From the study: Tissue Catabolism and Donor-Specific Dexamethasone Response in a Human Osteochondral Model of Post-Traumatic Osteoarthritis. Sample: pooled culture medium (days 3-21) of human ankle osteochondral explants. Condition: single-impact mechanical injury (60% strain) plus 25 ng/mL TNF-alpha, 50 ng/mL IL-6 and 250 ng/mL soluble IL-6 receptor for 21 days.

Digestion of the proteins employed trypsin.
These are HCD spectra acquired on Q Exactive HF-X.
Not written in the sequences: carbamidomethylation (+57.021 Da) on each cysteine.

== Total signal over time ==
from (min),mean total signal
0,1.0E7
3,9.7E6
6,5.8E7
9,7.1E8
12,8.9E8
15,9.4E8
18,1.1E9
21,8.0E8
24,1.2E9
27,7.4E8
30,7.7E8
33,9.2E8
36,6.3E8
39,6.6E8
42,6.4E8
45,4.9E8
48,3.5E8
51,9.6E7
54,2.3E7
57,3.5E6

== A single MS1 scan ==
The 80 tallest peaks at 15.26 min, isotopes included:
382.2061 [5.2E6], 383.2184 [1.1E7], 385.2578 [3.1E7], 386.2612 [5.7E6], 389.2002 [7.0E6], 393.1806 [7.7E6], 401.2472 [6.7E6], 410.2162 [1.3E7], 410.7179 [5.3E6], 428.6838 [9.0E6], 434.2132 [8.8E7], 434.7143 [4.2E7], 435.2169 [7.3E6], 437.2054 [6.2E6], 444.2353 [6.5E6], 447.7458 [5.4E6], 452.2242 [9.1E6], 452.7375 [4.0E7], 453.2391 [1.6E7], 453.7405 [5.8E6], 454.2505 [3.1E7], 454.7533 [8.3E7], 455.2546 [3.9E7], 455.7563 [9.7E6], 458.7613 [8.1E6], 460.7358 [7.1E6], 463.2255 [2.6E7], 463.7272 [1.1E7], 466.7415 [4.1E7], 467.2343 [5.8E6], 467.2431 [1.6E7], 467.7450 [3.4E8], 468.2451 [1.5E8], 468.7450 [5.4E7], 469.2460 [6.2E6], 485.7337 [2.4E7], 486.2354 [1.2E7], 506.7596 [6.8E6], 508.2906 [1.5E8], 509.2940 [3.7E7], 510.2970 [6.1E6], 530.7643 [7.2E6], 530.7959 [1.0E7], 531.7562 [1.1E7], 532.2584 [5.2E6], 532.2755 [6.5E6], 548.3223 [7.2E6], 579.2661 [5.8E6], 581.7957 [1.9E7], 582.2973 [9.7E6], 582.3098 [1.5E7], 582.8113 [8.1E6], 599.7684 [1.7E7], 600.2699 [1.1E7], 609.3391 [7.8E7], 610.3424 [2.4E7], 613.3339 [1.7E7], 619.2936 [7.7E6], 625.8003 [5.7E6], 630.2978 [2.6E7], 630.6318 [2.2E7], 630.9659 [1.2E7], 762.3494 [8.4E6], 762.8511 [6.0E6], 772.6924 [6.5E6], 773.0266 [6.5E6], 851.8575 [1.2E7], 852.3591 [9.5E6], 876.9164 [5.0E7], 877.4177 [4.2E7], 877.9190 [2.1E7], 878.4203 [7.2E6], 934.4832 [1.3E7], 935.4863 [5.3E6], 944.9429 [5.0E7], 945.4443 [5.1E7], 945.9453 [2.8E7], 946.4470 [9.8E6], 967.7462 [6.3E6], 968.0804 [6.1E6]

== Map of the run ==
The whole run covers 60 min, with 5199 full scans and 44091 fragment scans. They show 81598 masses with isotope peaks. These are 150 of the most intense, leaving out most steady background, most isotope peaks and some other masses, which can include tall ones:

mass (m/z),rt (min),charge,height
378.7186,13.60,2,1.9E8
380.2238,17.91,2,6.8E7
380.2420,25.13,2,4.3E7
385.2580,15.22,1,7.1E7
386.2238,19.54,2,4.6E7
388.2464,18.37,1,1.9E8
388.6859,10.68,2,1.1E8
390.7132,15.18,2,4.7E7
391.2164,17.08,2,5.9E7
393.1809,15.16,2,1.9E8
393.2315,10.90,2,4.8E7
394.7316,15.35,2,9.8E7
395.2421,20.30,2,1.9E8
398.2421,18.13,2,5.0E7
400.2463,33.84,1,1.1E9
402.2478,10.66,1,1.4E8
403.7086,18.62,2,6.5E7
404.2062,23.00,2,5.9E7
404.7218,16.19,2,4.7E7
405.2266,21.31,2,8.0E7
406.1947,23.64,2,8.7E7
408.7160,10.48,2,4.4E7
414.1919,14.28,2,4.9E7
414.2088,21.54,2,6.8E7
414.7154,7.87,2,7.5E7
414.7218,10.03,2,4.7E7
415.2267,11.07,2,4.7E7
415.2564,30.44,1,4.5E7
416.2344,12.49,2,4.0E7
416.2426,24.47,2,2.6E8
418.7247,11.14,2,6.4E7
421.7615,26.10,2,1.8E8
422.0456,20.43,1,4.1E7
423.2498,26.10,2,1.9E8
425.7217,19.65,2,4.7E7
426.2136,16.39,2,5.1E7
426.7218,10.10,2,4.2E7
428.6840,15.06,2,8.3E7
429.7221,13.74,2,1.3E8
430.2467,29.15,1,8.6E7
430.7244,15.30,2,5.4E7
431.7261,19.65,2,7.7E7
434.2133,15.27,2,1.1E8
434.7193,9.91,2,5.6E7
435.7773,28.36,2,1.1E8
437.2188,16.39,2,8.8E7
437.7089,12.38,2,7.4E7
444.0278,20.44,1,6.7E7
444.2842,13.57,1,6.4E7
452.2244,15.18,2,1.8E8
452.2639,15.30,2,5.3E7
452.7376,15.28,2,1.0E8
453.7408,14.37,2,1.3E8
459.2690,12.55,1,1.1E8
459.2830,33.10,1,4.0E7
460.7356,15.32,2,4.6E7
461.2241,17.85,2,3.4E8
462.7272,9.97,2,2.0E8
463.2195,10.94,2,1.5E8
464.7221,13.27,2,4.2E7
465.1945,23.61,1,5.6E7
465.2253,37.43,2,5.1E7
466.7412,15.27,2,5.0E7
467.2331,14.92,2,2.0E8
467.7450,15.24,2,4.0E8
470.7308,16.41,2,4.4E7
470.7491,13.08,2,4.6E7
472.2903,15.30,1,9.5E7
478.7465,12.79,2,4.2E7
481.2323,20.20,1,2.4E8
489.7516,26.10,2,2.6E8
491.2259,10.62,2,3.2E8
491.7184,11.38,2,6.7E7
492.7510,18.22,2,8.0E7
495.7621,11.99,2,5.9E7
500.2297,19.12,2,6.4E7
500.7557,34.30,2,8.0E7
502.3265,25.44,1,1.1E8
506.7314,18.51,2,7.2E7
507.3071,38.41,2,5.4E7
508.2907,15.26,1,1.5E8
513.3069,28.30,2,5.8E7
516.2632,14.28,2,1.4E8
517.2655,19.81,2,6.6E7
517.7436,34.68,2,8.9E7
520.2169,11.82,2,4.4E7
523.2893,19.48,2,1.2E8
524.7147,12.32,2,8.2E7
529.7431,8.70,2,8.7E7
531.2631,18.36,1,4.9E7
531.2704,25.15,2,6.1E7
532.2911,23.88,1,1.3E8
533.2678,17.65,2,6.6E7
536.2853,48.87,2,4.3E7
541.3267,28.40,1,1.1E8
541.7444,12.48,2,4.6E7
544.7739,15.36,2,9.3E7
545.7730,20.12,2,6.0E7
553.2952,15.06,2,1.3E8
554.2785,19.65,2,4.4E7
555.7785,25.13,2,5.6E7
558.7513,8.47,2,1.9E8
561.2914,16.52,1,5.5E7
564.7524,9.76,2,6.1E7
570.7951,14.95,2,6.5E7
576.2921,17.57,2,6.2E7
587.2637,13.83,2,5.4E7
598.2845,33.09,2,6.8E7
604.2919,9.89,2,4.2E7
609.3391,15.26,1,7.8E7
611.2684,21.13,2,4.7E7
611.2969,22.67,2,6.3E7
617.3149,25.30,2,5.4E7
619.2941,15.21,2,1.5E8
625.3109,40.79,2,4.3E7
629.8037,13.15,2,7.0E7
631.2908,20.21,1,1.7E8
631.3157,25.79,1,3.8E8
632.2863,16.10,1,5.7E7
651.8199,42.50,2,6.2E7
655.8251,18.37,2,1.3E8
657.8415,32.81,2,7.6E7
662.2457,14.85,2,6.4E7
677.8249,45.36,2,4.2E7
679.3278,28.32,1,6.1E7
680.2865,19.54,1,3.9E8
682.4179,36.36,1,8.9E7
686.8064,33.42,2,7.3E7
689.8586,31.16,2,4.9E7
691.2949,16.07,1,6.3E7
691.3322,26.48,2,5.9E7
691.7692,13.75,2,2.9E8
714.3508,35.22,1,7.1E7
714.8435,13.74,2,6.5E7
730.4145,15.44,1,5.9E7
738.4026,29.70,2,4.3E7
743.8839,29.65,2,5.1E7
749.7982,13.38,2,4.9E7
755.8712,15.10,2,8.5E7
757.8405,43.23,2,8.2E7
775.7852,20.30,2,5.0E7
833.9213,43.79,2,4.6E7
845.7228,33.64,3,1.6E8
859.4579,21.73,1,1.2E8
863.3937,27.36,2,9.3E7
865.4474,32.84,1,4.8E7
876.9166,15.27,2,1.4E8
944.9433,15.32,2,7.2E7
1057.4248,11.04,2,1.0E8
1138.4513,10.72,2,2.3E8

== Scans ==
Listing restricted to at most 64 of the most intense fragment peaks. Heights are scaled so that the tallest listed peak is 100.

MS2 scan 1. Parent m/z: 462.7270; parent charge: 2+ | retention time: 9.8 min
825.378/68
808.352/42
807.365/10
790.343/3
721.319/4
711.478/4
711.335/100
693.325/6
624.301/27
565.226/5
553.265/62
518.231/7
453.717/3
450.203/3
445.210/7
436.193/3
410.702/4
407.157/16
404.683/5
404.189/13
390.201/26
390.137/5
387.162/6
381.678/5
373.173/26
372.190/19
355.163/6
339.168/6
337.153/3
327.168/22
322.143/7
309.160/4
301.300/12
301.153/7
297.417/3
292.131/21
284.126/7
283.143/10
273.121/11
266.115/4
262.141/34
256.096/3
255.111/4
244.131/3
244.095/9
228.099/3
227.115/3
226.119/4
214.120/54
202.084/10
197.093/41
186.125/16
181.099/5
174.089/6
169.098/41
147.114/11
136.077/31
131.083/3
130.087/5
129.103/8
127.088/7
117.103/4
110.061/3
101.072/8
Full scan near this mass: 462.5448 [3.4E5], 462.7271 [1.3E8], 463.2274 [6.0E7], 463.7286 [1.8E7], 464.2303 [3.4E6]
Ions assigned: 101.07 (Imm-Q), 129.10 (y1-H2O), 130.09 (y1-NH3), 136.08 (Imm-Y), 147.11 (y1), 174.09 (int(NS-CO)), 186.13 (a2), 197.09 (b2-NH3), 202.08 (int(NS)), 214.12 (b2), 244.10 (int(QD)), 244.13 (y2-H2O), 255.11 (int(NSA-H2O)), 262.14 (y2), 273.12 (int(NSA)), 283.14 (b3-H2O), 284.13 (b3-NH3), 292.13 (int(YQ)), 301.15 (b3), 322.14 (int(SAY)), 355.16 (b4-NH3), 372.19 (b4), 373.17 (y3-NH3), 390.20 (y3), 404.19 (y7-H2O^2+), 404.68 (y7-NH3^2+), 407.16 (int(YQD)), 450.20 (int(SAYQ)), 518.23 (b5-NH3), 553.27 (y4), 624.30 (y5), 693.33 (y6-H2O), 711.34 (y6), 807.37 (y7-H2O), 808.35 (y7-NH3), 825.38 (y7)
Candidates, best first:
1) VNSAYQDK, probability 99%

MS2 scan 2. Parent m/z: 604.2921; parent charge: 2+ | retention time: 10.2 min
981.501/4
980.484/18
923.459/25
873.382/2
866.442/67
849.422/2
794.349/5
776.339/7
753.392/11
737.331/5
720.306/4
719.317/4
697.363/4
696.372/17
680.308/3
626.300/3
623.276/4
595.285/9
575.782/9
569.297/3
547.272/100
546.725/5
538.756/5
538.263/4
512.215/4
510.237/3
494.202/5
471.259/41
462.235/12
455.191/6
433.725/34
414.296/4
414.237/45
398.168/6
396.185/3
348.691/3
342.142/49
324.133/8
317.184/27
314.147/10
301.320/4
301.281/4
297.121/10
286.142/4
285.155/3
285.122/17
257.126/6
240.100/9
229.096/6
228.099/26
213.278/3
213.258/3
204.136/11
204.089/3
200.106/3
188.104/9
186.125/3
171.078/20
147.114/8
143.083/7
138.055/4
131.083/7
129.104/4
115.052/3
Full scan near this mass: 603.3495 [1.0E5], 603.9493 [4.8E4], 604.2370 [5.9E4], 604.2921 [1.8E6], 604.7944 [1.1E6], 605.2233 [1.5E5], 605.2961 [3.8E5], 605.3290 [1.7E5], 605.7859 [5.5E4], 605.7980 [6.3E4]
Ions assigned: 115.05 (b2), 129.10 (y1-H2O), 143.08 (int(GP[Oxidation]-CO)), 147.11 (y1), 171.08 (int(GP[Oxidation])), 186.13 (y2-H2O), 200.11 (a3), 204.14 (y2), 228.10 (b3), 257.13 (a4), 285.12 (b4), 314.15 (a5), 317.18 (y3), 324.13 (b5-H2O), 342.14 (b5), 348.69 (y7^2+), 398.17 (int(P[Oxidation]GGP[Oxidation]G)), 414.24 (y4), 433.73 (y9^2+), 455.19 (b6), 462.24 (y10^2+), 471.26 (y5), 494.20 (b7-H2O), 512.22 (b7), 538.76 (y12-NH3^2+), 547.27 (y12^2+), 575.78 (y13^2+), 595.29 (precursor-H2O^2+), 696.37 (y7), 719.32 (b9-H2O), 720.31 (b9-NH3), 737.33 (b9), 753.39 (y8), 776.34 (b10-H2O), 794.35 (b10), 849.42 (y9-NH3), 866.44 (y9), 873.38 (b11-H2O), 923.46 (y10), 980.48 (y11)
Candidates, best first:
1) GGP[Oxidation]GGP[Oxidation]GPQGPP[Oxidation]GK, probability 90%

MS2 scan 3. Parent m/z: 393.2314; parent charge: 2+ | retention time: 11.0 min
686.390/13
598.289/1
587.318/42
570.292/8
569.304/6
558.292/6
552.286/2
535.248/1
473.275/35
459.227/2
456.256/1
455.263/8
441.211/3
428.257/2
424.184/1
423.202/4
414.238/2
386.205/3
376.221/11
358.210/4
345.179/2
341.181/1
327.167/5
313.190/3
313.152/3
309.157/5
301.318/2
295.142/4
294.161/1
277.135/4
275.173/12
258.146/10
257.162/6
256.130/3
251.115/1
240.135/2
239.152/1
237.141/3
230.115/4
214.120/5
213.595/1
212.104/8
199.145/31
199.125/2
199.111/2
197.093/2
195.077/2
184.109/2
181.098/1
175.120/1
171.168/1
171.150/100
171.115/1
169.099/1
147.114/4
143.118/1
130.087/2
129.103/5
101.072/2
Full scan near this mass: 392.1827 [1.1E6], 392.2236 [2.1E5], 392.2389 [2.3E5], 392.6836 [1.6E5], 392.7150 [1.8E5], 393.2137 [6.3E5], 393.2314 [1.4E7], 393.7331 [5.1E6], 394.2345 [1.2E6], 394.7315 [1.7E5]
Ions assigned: 101.07 (Imm-Q), 129.10 (y1-H2O), 130.09 (y1-NH3), 147.11 (y1), 171.15 (a2), 184.11 (int(NP-CO)), 199.15 (b2), 212.10 (int(NP)), 214.12 (int(VN)), 230.12 (int(TQ)), 237.14 (y4^2+), 257.16 (y2-H2O), 258.15 (y2-NH3), 275.17 (y2), 294.16 (y5^2+), 295.14 (int(NPT-H2O)), 309.16 (int(PTQ-H2O)), 313.15 (int(NPT)), 313.19 (b3), 327.17 (int(PTQ)), 358.21 (y3-H2O), 376.22 (y3), 441.21 (int(NPTQ)), 455.26 (y4-H2O), 473.28 (y4), 569.30 (y5-H2O), 570.29 (y5-NH3), 587.32 (y5), 686.39 (y6)
Candidates, best first:
1) VVNPTQK, probability 99%

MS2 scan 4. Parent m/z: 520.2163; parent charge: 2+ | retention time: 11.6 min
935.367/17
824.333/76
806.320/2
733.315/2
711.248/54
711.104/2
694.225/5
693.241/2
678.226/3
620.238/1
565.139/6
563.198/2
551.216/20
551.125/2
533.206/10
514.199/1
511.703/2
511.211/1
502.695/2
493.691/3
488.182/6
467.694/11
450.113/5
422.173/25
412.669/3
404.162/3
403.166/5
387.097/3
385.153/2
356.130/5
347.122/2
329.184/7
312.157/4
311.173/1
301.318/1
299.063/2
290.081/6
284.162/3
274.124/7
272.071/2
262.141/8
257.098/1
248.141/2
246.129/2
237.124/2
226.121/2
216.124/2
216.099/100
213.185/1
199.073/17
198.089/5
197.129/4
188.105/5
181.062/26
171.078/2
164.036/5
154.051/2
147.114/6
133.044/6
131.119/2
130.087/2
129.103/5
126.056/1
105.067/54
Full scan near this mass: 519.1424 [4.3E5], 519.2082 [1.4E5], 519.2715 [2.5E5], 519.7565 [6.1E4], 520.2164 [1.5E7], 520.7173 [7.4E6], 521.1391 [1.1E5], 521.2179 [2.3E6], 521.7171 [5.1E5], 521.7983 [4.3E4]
Ions assigned: 129.10 (y1-H2O), 130.09 (y1-NH3), 133.04 (Imm-C(cam)), 147.11 (y1), 188.11 (a2), 198.09 (b2-H2O), 199.07 (b2-NH3), 216.10 (b2), 246.13 (int(LC-CO)), 262.14 (y2), 272.07 (int(CE-H2O)), 274.12 (int(LC)), 290.08 (int(CE)), 311.17 (b3-H2O), 312.16 (b3-NH3), 329.18 (b3), 347.12 (y5-H2O^2+), 356.13 (y5^2+), 385.15 (int(LCE-H2O)), 403.17 (int(LCE)), 404.16 (y3-H2O), 412.67 (y6^2+), 422.17 (y3), 450.11 (int(CEC)), 467.69 (y7-H2O^2+), 511.21 (precursor-H2O^2+), 511.70 (precursor-NH3^2+), 533.21 (y4-H2O), 551.22 (y4), 563.20 (int(LCEC)), 565.14 (int(CECD)), 693.24 (y5-H2O), 694.23 (y5-NH3), 711.25 (y5), 806.32 (y6-H2O), 824.33 (y6), 935.37 (y7-NH3)
Candidates, best first:
1) SQLCECDK, probability 99%

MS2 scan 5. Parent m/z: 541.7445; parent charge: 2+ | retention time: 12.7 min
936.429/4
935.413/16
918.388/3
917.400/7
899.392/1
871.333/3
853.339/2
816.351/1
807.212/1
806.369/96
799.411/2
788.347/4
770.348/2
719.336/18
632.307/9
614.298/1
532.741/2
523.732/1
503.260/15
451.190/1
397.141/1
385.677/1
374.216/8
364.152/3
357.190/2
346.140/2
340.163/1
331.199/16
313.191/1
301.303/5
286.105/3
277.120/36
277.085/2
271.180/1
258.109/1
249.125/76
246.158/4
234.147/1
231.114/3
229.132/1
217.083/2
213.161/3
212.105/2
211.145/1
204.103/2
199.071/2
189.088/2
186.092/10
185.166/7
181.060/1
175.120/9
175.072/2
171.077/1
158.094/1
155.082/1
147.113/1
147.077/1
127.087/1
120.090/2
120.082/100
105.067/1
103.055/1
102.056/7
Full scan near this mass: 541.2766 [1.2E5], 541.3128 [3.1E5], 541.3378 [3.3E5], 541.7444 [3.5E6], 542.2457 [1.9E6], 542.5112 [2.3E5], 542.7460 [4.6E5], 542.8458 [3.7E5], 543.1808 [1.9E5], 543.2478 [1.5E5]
Ions assigned: 102.06 (Imm-E), 120.08 (Imm-F), 147.08 (int(SS-CO)), 158.09 (y1-NH3), 175.07 (int(SS)), 175.12 (y1), 189.09 (int(ES-CO)), 199.07 (int(ES-H2O)), 217.08 (int(ES)), 229.13 (y2-NH3), 246.16 (y2), 249.13 (a2), 258.11 (int(EQ)), 277.12 (b2), 346.14 (b3-H2O), 357.19 (y3-NH3), 364.15 (b3), 374.22 (y3), 451.19 (b4), 503.26 (y4), 532.74 (precursor-H2O^2+), 614.30 (y5-H2O), 632.31 (y5), 719.34 (y6), 806.37 (y7), 917.40 (y8-H2O), 918.39 (y8-NH3), 935.41 (y8)
Candidates, best first:
1) FESSEEQAR, probability 99%

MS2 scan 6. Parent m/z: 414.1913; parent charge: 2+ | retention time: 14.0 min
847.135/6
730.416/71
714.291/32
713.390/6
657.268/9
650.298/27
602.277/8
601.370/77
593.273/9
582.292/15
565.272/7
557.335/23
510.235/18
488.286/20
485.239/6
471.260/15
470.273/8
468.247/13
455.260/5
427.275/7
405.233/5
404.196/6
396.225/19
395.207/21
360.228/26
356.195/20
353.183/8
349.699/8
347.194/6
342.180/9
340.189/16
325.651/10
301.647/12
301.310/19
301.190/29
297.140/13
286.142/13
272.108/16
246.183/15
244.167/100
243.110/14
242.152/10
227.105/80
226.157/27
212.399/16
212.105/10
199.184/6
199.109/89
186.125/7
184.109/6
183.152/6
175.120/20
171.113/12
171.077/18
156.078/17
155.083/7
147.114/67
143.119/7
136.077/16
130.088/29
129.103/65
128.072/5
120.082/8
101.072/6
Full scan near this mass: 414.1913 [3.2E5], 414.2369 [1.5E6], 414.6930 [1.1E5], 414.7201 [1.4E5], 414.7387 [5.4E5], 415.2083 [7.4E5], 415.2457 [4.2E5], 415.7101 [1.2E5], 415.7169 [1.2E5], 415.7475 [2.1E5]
Ions assigned: 136.08 (Imm-Y), 143.12 (a2), 171.11 (b2), 175.12 (y1), 395.21 (y3), 510.24 (y4), 593.27 (y5-CH4SO), 650.30 (y6-CH4SO), 657.27 (y5), 714.29 (y6)
Candidates, best first:
1) LGM[Oxidation]DGYR, probability 90%

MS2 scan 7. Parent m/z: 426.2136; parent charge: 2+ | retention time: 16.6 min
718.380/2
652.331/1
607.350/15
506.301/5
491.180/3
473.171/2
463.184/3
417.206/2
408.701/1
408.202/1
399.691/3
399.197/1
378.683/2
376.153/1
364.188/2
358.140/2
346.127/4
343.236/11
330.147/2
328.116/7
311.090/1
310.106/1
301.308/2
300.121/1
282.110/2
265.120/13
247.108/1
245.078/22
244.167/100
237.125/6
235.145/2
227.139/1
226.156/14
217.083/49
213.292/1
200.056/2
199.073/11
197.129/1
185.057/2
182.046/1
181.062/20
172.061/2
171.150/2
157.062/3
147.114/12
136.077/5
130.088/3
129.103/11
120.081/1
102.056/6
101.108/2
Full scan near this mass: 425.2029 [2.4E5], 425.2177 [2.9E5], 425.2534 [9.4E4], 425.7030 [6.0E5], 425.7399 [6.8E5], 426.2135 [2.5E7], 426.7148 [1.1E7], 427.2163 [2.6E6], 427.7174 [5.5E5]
Ions assigned: 101.11 (Imm-K), 102.06 (Imm-E), 129.10 (y1-H2O), 130.09 (y1-NH3), 136.08 (Imm-Y), 147.11 (y1), 197.13 (int(VP)), 217.08 (a2), 226.16 (y2-H2O), 227.14 (y2-NH3), 237.13 (int(TY-CO)), 244.17 (y2), 245.08 (b2), 247.11 (int(TY-H2O)), 265.12 (int(TY)), 328.12 (b3-H2O), 343.24 (y3), 346.13 (b3), 364.19 (int(TYV)), 417.21 (precursor-H2O^2+), 491.18 (b4-H2O), 506.30 (y4), 607.35 (y5), 718.38 (y6-H2O)
Candidates, best first:
1) DETYVPK, probability 99%

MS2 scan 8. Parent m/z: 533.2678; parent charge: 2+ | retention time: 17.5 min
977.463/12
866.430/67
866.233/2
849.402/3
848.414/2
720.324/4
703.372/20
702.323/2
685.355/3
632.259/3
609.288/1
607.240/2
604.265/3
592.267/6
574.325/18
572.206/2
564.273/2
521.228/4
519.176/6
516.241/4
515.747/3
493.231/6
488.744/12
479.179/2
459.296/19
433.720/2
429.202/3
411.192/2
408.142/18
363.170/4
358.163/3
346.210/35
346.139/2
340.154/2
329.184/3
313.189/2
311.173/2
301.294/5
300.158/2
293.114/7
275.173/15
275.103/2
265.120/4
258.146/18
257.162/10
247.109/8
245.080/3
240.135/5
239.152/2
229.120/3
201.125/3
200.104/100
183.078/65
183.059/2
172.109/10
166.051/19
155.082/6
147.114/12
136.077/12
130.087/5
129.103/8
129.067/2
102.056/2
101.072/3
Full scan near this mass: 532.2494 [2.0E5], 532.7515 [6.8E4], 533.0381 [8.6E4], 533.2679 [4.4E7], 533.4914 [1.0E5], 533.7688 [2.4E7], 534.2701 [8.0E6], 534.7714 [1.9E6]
Ions assigned: 101.07 (Imm-Q), 102.06 (Imm-E), 129.10 (y1-H2O), 130.09 (y1-NH3), 136.08 (Imm-Y), 147.11 (y1), 172.11 (a2), 183.08 (b2-NH3), 200.10 (b2), 201.13 (int(DI-CO)), 229.12 (int(DI)), 245.08 (int(ED)), 257.16 (y2-H2O), 258.15 (y2-NH3), 265.12 (int(YE-CO)), 275.10 (int(YE-H2O)), 275.17 (y2), 293.11 (int(YE)), 300.16 (int(DIA)), 313.19 (int(IAQ)), 329.18 (y3-NH3), 340.15 (int(EDI-H2O)), 346.14 (b3-NH3), 346.21 (y3), 358.16 (int(EDI)), 363.17 (b3), 408.14 (int(YED)), 429.20 (int(EDIA)), 433.72 (y7^2+), 459.30 (y4), 488.74 (y8-H2O^2+), 521.23 (int(YEDI)), 574.33 (y5), 607.24 (b5), 685.36 (y6-H2O), 703.37 (y6), 720.32 (b6), 848.41 (y7-H2O), 849.40 (y7-NH3), 866.43 (y7), 977.46 (y8-NH3)
Candidates, best first:
1) AQYEDIAQK, probability 99%

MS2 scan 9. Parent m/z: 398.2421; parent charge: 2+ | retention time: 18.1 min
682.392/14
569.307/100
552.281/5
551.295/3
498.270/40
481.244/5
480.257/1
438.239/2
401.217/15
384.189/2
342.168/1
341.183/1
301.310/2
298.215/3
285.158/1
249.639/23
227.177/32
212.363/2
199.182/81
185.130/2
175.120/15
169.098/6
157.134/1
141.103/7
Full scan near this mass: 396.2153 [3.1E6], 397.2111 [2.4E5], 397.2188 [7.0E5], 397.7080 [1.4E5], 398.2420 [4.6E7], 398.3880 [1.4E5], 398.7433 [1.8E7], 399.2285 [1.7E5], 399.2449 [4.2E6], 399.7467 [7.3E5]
Ions assigned: 141.10 (int(AP-CO)), 157.13 (int(IA-CO)), 169.10 (int(AP)), 175.12 (y1), 185.13 (int(IA)), 199.18 (a2), 227.18 (b2), 249.64 (y4^2+), 285.16 (y5^2+), 298.22 (b3), 384.19 (y3-NH3), 401.22 (y3), 480.26 (y4-H2O), 481.24 (y4-NH3), 498.27 (y4), 551.30 (y5-H2O), 552.28 (y5-NH3), 569.31 (y5), 682.39 (y6)
Candidates, best first:
1) IIAPPER, probability 99%

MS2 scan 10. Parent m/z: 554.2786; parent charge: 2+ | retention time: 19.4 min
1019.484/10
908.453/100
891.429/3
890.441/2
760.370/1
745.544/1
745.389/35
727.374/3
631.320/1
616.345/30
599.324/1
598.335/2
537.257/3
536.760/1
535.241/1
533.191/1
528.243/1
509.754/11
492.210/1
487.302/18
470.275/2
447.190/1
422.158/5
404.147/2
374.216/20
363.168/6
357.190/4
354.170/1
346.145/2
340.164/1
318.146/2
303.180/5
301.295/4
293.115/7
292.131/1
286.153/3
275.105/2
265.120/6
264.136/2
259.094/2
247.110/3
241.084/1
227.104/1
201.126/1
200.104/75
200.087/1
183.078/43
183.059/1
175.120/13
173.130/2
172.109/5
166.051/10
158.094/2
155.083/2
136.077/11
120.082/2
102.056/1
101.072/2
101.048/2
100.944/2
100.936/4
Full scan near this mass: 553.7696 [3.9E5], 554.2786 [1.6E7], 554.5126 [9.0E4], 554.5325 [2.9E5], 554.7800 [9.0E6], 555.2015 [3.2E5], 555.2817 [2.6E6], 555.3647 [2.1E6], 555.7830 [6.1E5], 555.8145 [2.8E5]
Ions assigned: 101.07 (Imm-Q), 102.06 (Imm-E), 136.08 (Imm-Y), 158.09 (y1-NH3), 172.11 (a2), 175.12 (y1), 183.08 (b2-NH3), 200.10 (b2), 241.08 (int(EE-H2O)), 259.09 (int(EE)), 264.14 (int(QY-CO)), 265.12 (int(YE-CO)), 275.11 (int(YE-H2O)), 286.15 (y2-NH3), 292.13 (int(QY)), 293.12 (int(YE)), 303.18 (y2), 346.15 (b3-NH3), 357.19 (y3-NH3), 363.17 (b3), 374.22 (y3), 404.15 (int(YEE-H2O)), 422.16 (int(YEE)), 470.28 (y4-NH3), 487.30 (y4), 492.21 (b4), 509.75 (y8-H2O^2+), 535.24 (int(YEEI)), 598.34 (y5-H2O), 599.32 (y5-NH3), 616.35 (y5), 727.37 (y6-H2O), 745.39 (y6), 890.44 (y7-H2O), 891.43 (y7-NH3), 908.45 (y7), 1019.48 (y8-NH3)
Candidates, best first:
1) AQYEEIAQR, probability 99%

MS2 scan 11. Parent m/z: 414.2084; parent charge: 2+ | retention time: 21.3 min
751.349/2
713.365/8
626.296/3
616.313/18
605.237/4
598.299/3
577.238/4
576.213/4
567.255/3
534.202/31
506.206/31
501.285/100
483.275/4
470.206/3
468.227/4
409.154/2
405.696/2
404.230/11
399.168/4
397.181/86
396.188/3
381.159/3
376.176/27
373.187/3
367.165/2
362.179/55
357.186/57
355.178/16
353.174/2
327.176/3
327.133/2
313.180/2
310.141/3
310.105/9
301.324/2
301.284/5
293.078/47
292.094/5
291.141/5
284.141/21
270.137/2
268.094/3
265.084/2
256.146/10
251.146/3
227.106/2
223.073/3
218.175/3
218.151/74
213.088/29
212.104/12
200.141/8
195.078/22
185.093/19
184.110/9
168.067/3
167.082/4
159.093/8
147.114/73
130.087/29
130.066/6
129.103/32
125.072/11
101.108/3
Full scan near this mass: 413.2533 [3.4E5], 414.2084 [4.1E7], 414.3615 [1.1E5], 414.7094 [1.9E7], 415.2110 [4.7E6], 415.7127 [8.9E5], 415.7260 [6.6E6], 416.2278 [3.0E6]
Ions assigned: 101.11 (Imm-K), 129.10 (y1-H2O), 130.09 (y1-NH3), 147.11 (y1), 159.09 (Imm-W), 184.11 (a2), 185.09 (int(PD-CO)), 195.08 (b2-NH3), 200.14 (y2-H2O), 212.10 (b2), 213.09 (int(PD)), 218.15 (y2), 251.15 (y4^2+), 256.15 (int(PW-CO)), 284.14 (int(PW)), 310.11 (b3-NH3), 310.14 (int(PDP)), 327.13 (b3), 355.18 (int(PWA)), 357.19 (y6^2+), 399.17 (int(DPW)), 404.23 (y3), 405.70 (precursor-NH3^2+), 470.21 (int(DPWA)), 483.28 (y4-H2O), 501.29 (y4), 598.30 (y5-H2O), 616.31 (y5), 713.37 (y6)
Candidates, best first:
1) NPDPWAK, probability 99%

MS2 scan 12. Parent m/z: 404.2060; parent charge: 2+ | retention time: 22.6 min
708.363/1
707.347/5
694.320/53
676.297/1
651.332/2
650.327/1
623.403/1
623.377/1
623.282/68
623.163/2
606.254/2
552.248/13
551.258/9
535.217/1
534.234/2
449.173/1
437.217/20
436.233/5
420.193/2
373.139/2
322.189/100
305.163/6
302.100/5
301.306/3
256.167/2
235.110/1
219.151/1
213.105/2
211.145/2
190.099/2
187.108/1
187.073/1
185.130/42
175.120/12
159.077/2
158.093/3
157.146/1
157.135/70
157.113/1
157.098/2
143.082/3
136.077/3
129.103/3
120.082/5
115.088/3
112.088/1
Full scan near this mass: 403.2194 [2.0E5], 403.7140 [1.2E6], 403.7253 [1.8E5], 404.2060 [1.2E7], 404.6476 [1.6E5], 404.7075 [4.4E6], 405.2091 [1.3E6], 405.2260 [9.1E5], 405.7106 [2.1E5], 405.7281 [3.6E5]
Ions assigned: 112.09 (Imm-R-NH3), 115.09 (int(AA-CO)), 120.08 (Imm-F), 143.08 (int(AA)), 157.14 (a2), 158.09 (y1-NH3), 159.08 (int(AD-CO)), 175.12 (y1), 185.13 (b2), 187.07 (int(AD)), 256.17 (b3), 302.10 (int(ADD)), 305.16 (y2-NH3), 322.19 (y2), 373.14 (int(AADD)), 420.19 (y3-NH3), 437.22 (y3), 449.17 (int(ADDF)), 534.23 (y4-H2O), 535.22 (y4-NH3), 552.25 (y4), 606.25 (y5-NH3), 623.28 (y5), 694.32 (y6)
Candidates, best first:
1) LAADDFR, probability 99%

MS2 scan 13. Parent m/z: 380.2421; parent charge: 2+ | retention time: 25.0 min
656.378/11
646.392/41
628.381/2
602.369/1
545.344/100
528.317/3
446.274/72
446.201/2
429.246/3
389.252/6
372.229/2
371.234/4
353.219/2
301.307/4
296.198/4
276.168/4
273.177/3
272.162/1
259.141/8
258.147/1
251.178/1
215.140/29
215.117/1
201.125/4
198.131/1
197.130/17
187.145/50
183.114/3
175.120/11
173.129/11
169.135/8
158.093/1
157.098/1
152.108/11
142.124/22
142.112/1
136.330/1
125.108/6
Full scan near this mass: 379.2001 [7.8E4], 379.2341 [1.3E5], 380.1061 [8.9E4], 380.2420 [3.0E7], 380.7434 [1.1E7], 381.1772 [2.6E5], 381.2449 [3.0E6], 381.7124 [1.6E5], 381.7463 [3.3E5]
Ions assigned: 157.10 (int(VG)), 158.09 (y1-NH3), 173.13 (int(TV-CO)), 175.12 (y1), 183.11 (int(TV-H2O)), 187.15 (a2), 197.13 (b2-H2O), 198.13 (b2-H2O M+1), 201.13 (int(TV)), 215.14 (b2), 258.15 (int(TVG)), 259.14 (y2-NH3), 272.16 (int(GLT)), 273.18 (y5^2+), 276.17 (y2), 296.20 (b3-H2O), 353.22 (b4-H2O), 371.23 (b4), 372.23 (y3-NH3), 389.25 (y3), 429.25 (y4-NH3), 446.27 (y4), 528.32 (y5-NH3), 545.34 (y5), 628.38 (y6-H2O), 646.39 (y6)
Candidates, best first:
1) LTVGLTR, probability 99%

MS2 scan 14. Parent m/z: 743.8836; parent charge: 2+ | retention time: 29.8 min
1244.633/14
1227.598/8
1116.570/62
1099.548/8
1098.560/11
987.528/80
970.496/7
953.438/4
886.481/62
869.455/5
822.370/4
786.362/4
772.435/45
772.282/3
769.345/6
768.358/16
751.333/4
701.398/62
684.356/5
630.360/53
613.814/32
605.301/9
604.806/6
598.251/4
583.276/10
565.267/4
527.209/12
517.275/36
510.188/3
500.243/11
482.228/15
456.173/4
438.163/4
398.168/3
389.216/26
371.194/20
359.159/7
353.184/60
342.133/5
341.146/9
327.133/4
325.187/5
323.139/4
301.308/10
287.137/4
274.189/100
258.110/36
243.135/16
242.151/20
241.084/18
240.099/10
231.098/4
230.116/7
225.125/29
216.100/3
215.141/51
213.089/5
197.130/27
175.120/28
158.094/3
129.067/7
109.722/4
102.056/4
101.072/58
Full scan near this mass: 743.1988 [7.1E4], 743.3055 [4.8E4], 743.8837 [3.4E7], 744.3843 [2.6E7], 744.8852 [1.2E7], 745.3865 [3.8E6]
Ions assigned: 101.07 (Imm-Q), 102.06 (a1), 158.09 (y1-NH3), 175.12 (y1), 213.09 (int(ET-H2O)), 215.14 (a2), 216.10 (int(TN)), 225.13 (b2-H2O), 230.12 (int(QE-CO)), 231.10 (int(ET)), 240.10 (int(QE-H2O)), 242.15 (int(LQ)), 243.14 (b2), 258.11 (int(QE)), 274.19 (y2), 287.14 (int(TNA)), 341.15 (int(QET-H2O)), 353.18 (b3-H2O), 359.16 (int(QET)), 371.19 (b3), 389.22 (y3), 482.23 (b4-H2O), 500.24 (b4), 517.28 (y4), 583.28 (b5-H2O), 613.81 (y11-H2O^2+), 630.36 (y5), 701.40 (y6), 768.36 (b7-H2O), 769.35 (b7-NH3), 772.44 (y7), 786.36 (b7), 869.46 (y8-NH3), 886.48 (y8), 970.50 (b9), 987.53 (y9), 1099.55 (y10-NH3), 1116.57 (y10), 1227.60 (y11-NH3), 1244.63 (y11)
Candidates, best first:
1) ELQETNAALQDVR, probability 99%

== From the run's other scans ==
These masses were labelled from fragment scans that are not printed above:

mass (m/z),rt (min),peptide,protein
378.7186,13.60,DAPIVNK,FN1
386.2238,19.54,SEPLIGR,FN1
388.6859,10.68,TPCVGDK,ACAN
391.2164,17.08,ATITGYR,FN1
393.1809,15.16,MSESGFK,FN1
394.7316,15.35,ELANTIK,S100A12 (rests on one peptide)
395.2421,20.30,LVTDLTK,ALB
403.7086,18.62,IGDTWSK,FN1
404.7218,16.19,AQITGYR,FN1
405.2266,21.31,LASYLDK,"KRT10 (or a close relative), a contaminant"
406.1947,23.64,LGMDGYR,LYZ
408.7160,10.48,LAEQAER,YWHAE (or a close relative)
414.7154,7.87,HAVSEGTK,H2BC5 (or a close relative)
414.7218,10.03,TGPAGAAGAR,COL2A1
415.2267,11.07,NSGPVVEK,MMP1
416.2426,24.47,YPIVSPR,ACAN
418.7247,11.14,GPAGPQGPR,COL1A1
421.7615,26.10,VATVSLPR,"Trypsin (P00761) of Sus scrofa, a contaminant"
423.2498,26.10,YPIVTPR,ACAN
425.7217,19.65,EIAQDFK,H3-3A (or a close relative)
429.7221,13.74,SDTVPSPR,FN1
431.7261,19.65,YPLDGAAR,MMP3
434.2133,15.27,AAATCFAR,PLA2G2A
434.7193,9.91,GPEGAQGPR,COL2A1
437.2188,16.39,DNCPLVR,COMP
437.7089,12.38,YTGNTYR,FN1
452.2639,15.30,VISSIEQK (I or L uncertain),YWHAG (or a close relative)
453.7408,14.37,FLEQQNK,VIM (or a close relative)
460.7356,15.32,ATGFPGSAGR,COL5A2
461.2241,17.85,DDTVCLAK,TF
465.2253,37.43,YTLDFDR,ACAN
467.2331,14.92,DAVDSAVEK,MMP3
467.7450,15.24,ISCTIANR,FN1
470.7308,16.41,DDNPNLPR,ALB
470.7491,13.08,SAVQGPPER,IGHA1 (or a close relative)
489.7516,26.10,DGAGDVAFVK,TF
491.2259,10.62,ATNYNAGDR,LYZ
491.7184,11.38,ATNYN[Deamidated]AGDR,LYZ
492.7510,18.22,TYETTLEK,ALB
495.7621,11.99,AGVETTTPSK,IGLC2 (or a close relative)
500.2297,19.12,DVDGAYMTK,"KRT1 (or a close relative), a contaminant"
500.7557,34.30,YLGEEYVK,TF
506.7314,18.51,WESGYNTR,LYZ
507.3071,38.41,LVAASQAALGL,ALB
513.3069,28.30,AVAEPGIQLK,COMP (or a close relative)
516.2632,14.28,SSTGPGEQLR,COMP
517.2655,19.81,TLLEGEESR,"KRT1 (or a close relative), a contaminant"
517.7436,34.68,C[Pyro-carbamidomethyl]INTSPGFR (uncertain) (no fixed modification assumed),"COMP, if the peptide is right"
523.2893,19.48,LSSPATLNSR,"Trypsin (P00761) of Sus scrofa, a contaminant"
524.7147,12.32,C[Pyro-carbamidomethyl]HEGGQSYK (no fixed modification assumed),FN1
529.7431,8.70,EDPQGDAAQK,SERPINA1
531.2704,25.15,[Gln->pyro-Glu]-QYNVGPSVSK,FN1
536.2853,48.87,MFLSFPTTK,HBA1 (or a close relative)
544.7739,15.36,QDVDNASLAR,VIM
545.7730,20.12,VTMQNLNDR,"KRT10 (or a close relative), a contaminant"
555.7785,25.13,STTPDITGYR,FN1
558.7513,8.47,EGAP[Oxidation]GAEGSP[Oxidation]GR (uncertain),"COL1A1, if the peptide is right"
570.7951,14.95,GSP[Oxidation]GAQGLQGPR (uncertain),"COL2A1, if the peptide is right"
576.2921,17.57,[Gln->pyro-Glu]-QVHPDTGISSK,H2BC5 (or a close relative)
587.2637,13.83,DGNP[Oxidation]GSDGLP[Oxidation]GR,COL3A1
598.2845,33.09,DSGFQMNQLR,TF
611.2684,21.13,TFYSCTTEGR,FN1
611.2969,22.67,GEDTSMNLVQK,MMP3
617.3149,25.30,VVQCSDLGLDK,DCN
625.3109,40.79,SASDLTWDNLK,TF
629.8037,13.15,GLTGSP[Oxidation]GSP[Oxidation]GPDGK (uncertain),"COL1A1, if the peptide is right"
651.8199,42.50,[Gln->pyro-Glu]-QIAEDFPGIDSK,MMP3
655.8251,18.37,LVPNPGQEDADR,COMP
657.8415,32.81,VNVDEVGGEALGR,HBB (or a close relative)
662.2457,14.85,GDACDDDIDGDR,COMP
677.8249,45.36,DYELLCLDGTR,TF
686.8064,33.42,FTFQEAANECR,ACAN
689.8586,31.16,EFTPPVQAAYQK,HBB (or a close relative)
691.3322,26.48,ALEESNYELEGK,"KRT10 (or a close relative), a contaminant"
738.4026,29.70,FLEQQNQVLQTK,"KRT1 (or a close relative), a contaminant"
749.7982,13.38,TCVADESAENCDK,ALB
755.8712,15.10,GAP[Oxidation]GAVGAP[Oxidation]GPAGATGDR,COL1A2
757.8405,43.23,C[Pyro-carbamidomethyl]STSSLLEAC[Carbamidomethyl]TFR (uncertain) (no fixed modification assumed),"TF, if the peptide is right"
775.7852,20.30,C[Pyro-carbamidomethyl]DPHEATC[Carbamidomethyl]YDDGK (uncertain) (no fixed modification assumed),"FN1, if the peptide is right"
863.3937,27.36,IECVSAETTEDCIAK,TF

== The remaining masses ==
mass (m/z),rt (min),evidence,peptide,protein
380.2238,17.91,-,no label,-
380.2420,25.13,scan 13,LTVGLTR,FN1
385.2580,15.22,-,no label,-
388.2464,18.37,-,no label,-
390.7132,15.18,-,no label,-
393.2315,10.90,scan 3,VVNPTQK,SERPINA1 (or a close relative)
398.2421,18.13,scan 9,IIAPPER,ACTG1 (or a close relative)
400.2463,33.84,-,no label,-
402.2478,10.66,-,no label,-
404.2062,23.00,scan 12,LAADDFR,"KRT10 (or a close relative), a contaminant"
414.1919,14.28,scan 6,LGM[Oxidation]DGYR,LYZ
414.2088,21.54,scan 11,NPDPWAK,TF
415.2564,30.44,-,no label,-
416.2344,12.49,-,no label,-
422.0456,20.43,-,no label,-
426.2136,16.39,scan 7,DETYVPK,ALB
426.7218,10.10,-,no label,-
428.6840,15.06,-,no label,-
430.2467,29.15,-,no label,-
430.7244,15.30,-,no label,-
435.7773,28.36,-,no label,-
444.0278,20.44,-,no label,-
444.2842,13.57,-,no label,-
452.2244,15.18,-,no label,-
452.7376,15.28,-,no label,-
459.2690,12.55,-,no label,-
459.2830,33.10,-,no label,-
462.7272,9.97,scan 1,VNSAYQDK,ACAN
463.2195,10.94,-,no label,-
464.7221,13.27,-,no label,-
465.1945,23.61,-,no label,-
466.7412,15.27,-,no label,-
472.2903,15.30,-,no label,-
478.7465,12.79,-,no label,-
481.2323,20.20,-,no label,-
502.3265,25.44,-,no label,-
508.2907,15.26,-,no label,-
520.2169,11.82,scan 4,SQLCECDK,PLA2G2A
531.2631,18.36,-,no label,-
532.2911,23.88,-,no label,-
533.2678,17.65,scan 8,AQYEDIAQK,"KRT1 (or a close relative), a contaminant"
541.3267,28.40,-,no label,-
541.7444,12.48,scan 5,FESSEEQAR,IL6
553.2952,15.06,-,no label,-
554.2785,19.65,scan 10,AQYEEIAQR,"KRT2 (or a close relative), a contaminant"
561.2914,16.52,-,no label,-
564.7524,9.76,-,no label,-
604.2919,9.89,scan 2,GGP[Oxidation]GGP[Oxidation]GPQGPP[Oxidation]GK,COL3A1
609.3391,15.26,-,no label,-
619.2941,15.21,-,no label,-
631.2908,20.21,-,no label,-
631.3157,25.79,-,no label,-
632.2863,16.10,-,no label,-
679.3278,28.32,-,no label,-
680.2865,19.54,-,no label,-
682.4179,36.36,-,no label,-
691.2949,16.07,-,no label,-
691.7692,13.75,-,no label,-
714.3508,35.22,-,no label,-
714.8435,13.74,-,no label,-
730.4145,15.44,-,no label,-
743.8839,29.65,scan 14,ELQETNAALQDVR,COMP
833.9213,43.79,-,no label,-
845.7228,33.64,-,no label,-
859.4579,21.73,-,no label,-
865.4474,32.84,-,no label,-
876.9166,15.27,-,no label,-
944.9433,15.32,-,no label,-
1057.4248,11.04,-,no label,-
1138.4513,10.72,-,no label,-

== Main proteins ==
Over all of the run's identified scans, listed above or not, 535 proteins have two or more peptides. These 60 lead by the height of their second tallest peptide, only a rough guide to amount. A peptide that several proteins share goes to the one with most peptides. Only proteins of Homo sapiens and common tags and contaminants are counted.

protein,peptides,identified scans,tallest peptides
"Serotransferrin (TF, P02787)",72,389,3.4E8 2.6E8 1.2E8
"Aggrecan core protein (ACAN, P16112)",68,346,2.6E8 2.0E8 1.9E8
"Fibronectin (FN1, P02751)",97,402,4.0E8 1.9E8 1.9E8
"Cartilage oligomeric matrix protein (COMP, P49747)",55,295,1.4E8 1.3E8 9.5E7
"Trypsin (P00761, Sus scrofa), a common contaminant",10,61,1.8E8 1.2E8 2.9E6
"Albumin (ALB, P02768)",35,147,1.9E8 1.1E8 8.0E7
"Vimentin (VIM, P08670)",22,104,1.3E8 9.3E7 1.6E7
"Lysozyme C (LYZ, P61626)",15,78,3.2E8 8.7E7 7.2E7
"Actin, cytoplasmic 2 (ACTG1, P63261)",23,98,1.1E8 8.1E7 5.0E7
"Stromelysin-1 (MMP3, P08254)",26,167,2.0E8 7.7E7 6.3E7
"Histone H2B type 1-D (H2BC5, P58876) (or a close relative)",8,33,9.0E7 7.5E7 6.2E7
"Collagen alpha-1(I) chain (COL1A1, P02452)",51,175,1.9E8 7.0E7 6.4E7
"Keratin, type II cytoskeletal 1 (KRT1, P04264), a common contaminant",30,175,6.6E7 6.6E7 6.4E7
"Keratin, type I cytoskeletal 10 (KRT10, P13645), a common contaminant",23,123,8.0E7 6.0E7 5.9E7
"Collagen alpha-1(II) chain (COL2A1, P02458)",40,91,6.5E7 5.6E7 4.7E7
"Hemoglobin subunit beta (HBB, P68871)",12,66,7.6E7 4.9E7 2.3E7
"Alpha-1-antitrypsin (SERPINA1, P01009)",13,37,8.7E7 4.8E7 1.4E7
"Phospholipase A2, membrane associated (PLA2G2A, P14555)",4,12,1.1E8 4.4E7 1.1E7
"Collagen alpha-1(III) chain (COL3A1, P02461)",23,84,5.4E7 4.2E7 2.9E7
"Collagen alpha-2(I) chain (COL1A2, P08123)",36,110,8.5E7 3.9E7 3.5E7
"Immunoglobulin heavy constant alpha 1 (IGHA1, P01876)",11,47,4.6E7 3.5E7 1.8E7
"Lumican (LUM, P51884)",16,107,3.8E7 3.2E7 2.6E7
"72 kDa type IV collagenase (MMP2, P08253)",27,96,3.9E7 3.2E7 2.2E7
"Decorin (DCN, P07585)",16,79,5.4E7 2.7E7 2.3E7
"Histone H3.3 (H3-3A, P84243) (or a close relative)",2,11,4.7E7 2.6E7
"Interleukin-6 (IL6, P05231)",11,42,4.6E7 2.4E7 1.4E7
"Hemoglobin subunit alpha (HBA1, P69905)",7,39,4.3E7 2.3E7 1.4E6
"Histone H2A type 1-D (H2AC7, P20671) (or a close relative)",7,17,3.1E7 2.2E7 6.0E6
"Histone H4 (H4C1, P62805)",10,48,2.8E7 2.1E7 5.9E6
"Interstitial collagenase (MMP1, P03956)",23,110,4.7E7 2.0E7 1.9E7
"Keratin, type II cytoskeletal 5 (KRT5, P13647), a common contaminant",18,72,2.2E7 2.0E7 1.4E7
"Hyaluronan and proteoglycan link protein 1 (HAPLN1, P10915)",12,45,3.5E7 2.0E7 1.5E7
"Cathepsin D (CTSD, P07339)",12,43,2.9E7 1.9E7 4.5E6
"Keratin, type II cytoskeletal 6A (KRT6A, P02538), a common contaminant",25,101,3.6E7 1.8E7 1.6E7
"Lactotransferrin (LTF, P02788)",27,76,1.8E7 1.8E7 1.7E7
"Transforming growth factor-beta-induced protein ig-h3 (TGFBI, Q15582)",25,82,2.7E7 1.7E7 1.5E7
"Keratin, type II cytoskeletal 2 epidermal (KRT2, P35908), a common contaminant",27,71,4.4E7 1.7E7 1.0E7
"Fatty acid-binding protein 5 (FABP5, Q01469)",5,13,2.1E7 1.7E7 2.0E6
"Chitinase-3-like protein 1 (CHI3L1, P36222)",16,86,2.1E7 1.6E7 1.5E7
"Thrombospondin-1 (THBS1, P07996)",26,66,2.2E7 1.5E7 4.9E6
"Chondroadherin (CHAD, O15335)",12,55,3.1E7 1.5E7 1.2E7
"Polymeric immunoglobulin receptor (PIGR, P01833)",17,43,2.7E7 1.4E7 1.3E7
"Cartilage intermediate layer protein 1 (CILP, O75339)",35,94,3.4E7 1.3E7 1.2E7
"Fibromodulin (FMOD, Q06828)",10,49,1.7E7 1.3E7 1.2E7
"Superoxide dismutase [Mn], mitochondrial (SOD2, P04179)",4,10,1.3E7 1.3E7 2.1E6
"Mucin-7 (MUC7, Q8TAX7)",2,4,1.7E7 1.3E7
"Immunoglobulin J chain (JCHAIN, P01591)",5,13,1.5E7 1.2E7 1.6E6
"Annexin A1 (ANXA1, P04083)",12,40,1.6E7 1.1E7 5.0E6
"Keratin, type I cytoskeletal 17 (KRT17, Q04695), a common contaminant",9,25,3.4E7 1.1E7 2.4E6
"Galectin-3-binding protein (LGALS3BP, Q08380)",12,22,2.2E7 1.1E7 7.6E6
"Insulin-like growth factor-binding protein 4 (IGFBP4, P22692)",6,20,1.1E7 1.0E7 9.0E6
"Glyceraldehyde-3-phosphate dehydrogenase (GAPDH, P04406)",10,33,1.0E7 9.7E6 5.2E6
"Glia-derived nexin (SERPINE2, P07093)",11,31,1.0E7 9.6E6 9.6E6
"Keratin, type I cytoskeletal 16 (KRT16, P08779), a common contaminant",19,76,9.1E6 8.8E6 7.4E6
Immunoglobulin alpha-2 heavy chain (P0DOX2),6,11,1.0E7 8.6E6 5.4E6
"Pancreatic adenocarcinoma up-regulated factor (ZG16B, Q96DA0)",6,41,3.0E7 8.5E6 5.9E6
"Clusterin (CLU, P10909)",11,39,2.0E7 8.5E6 3.9E6
"Metallothionein-2 (MT2A, P02795)",3,9,1.1E7 8.4E6 1.4E6
"Follistatin-related protein 1 (FSTL1, Q12841)",14,35,4.7E7 8.3E6 8.1E6
"Complement C1s subcomponent (C1S, P09871)",15,47,8.5E6 8.2E6 6.9E6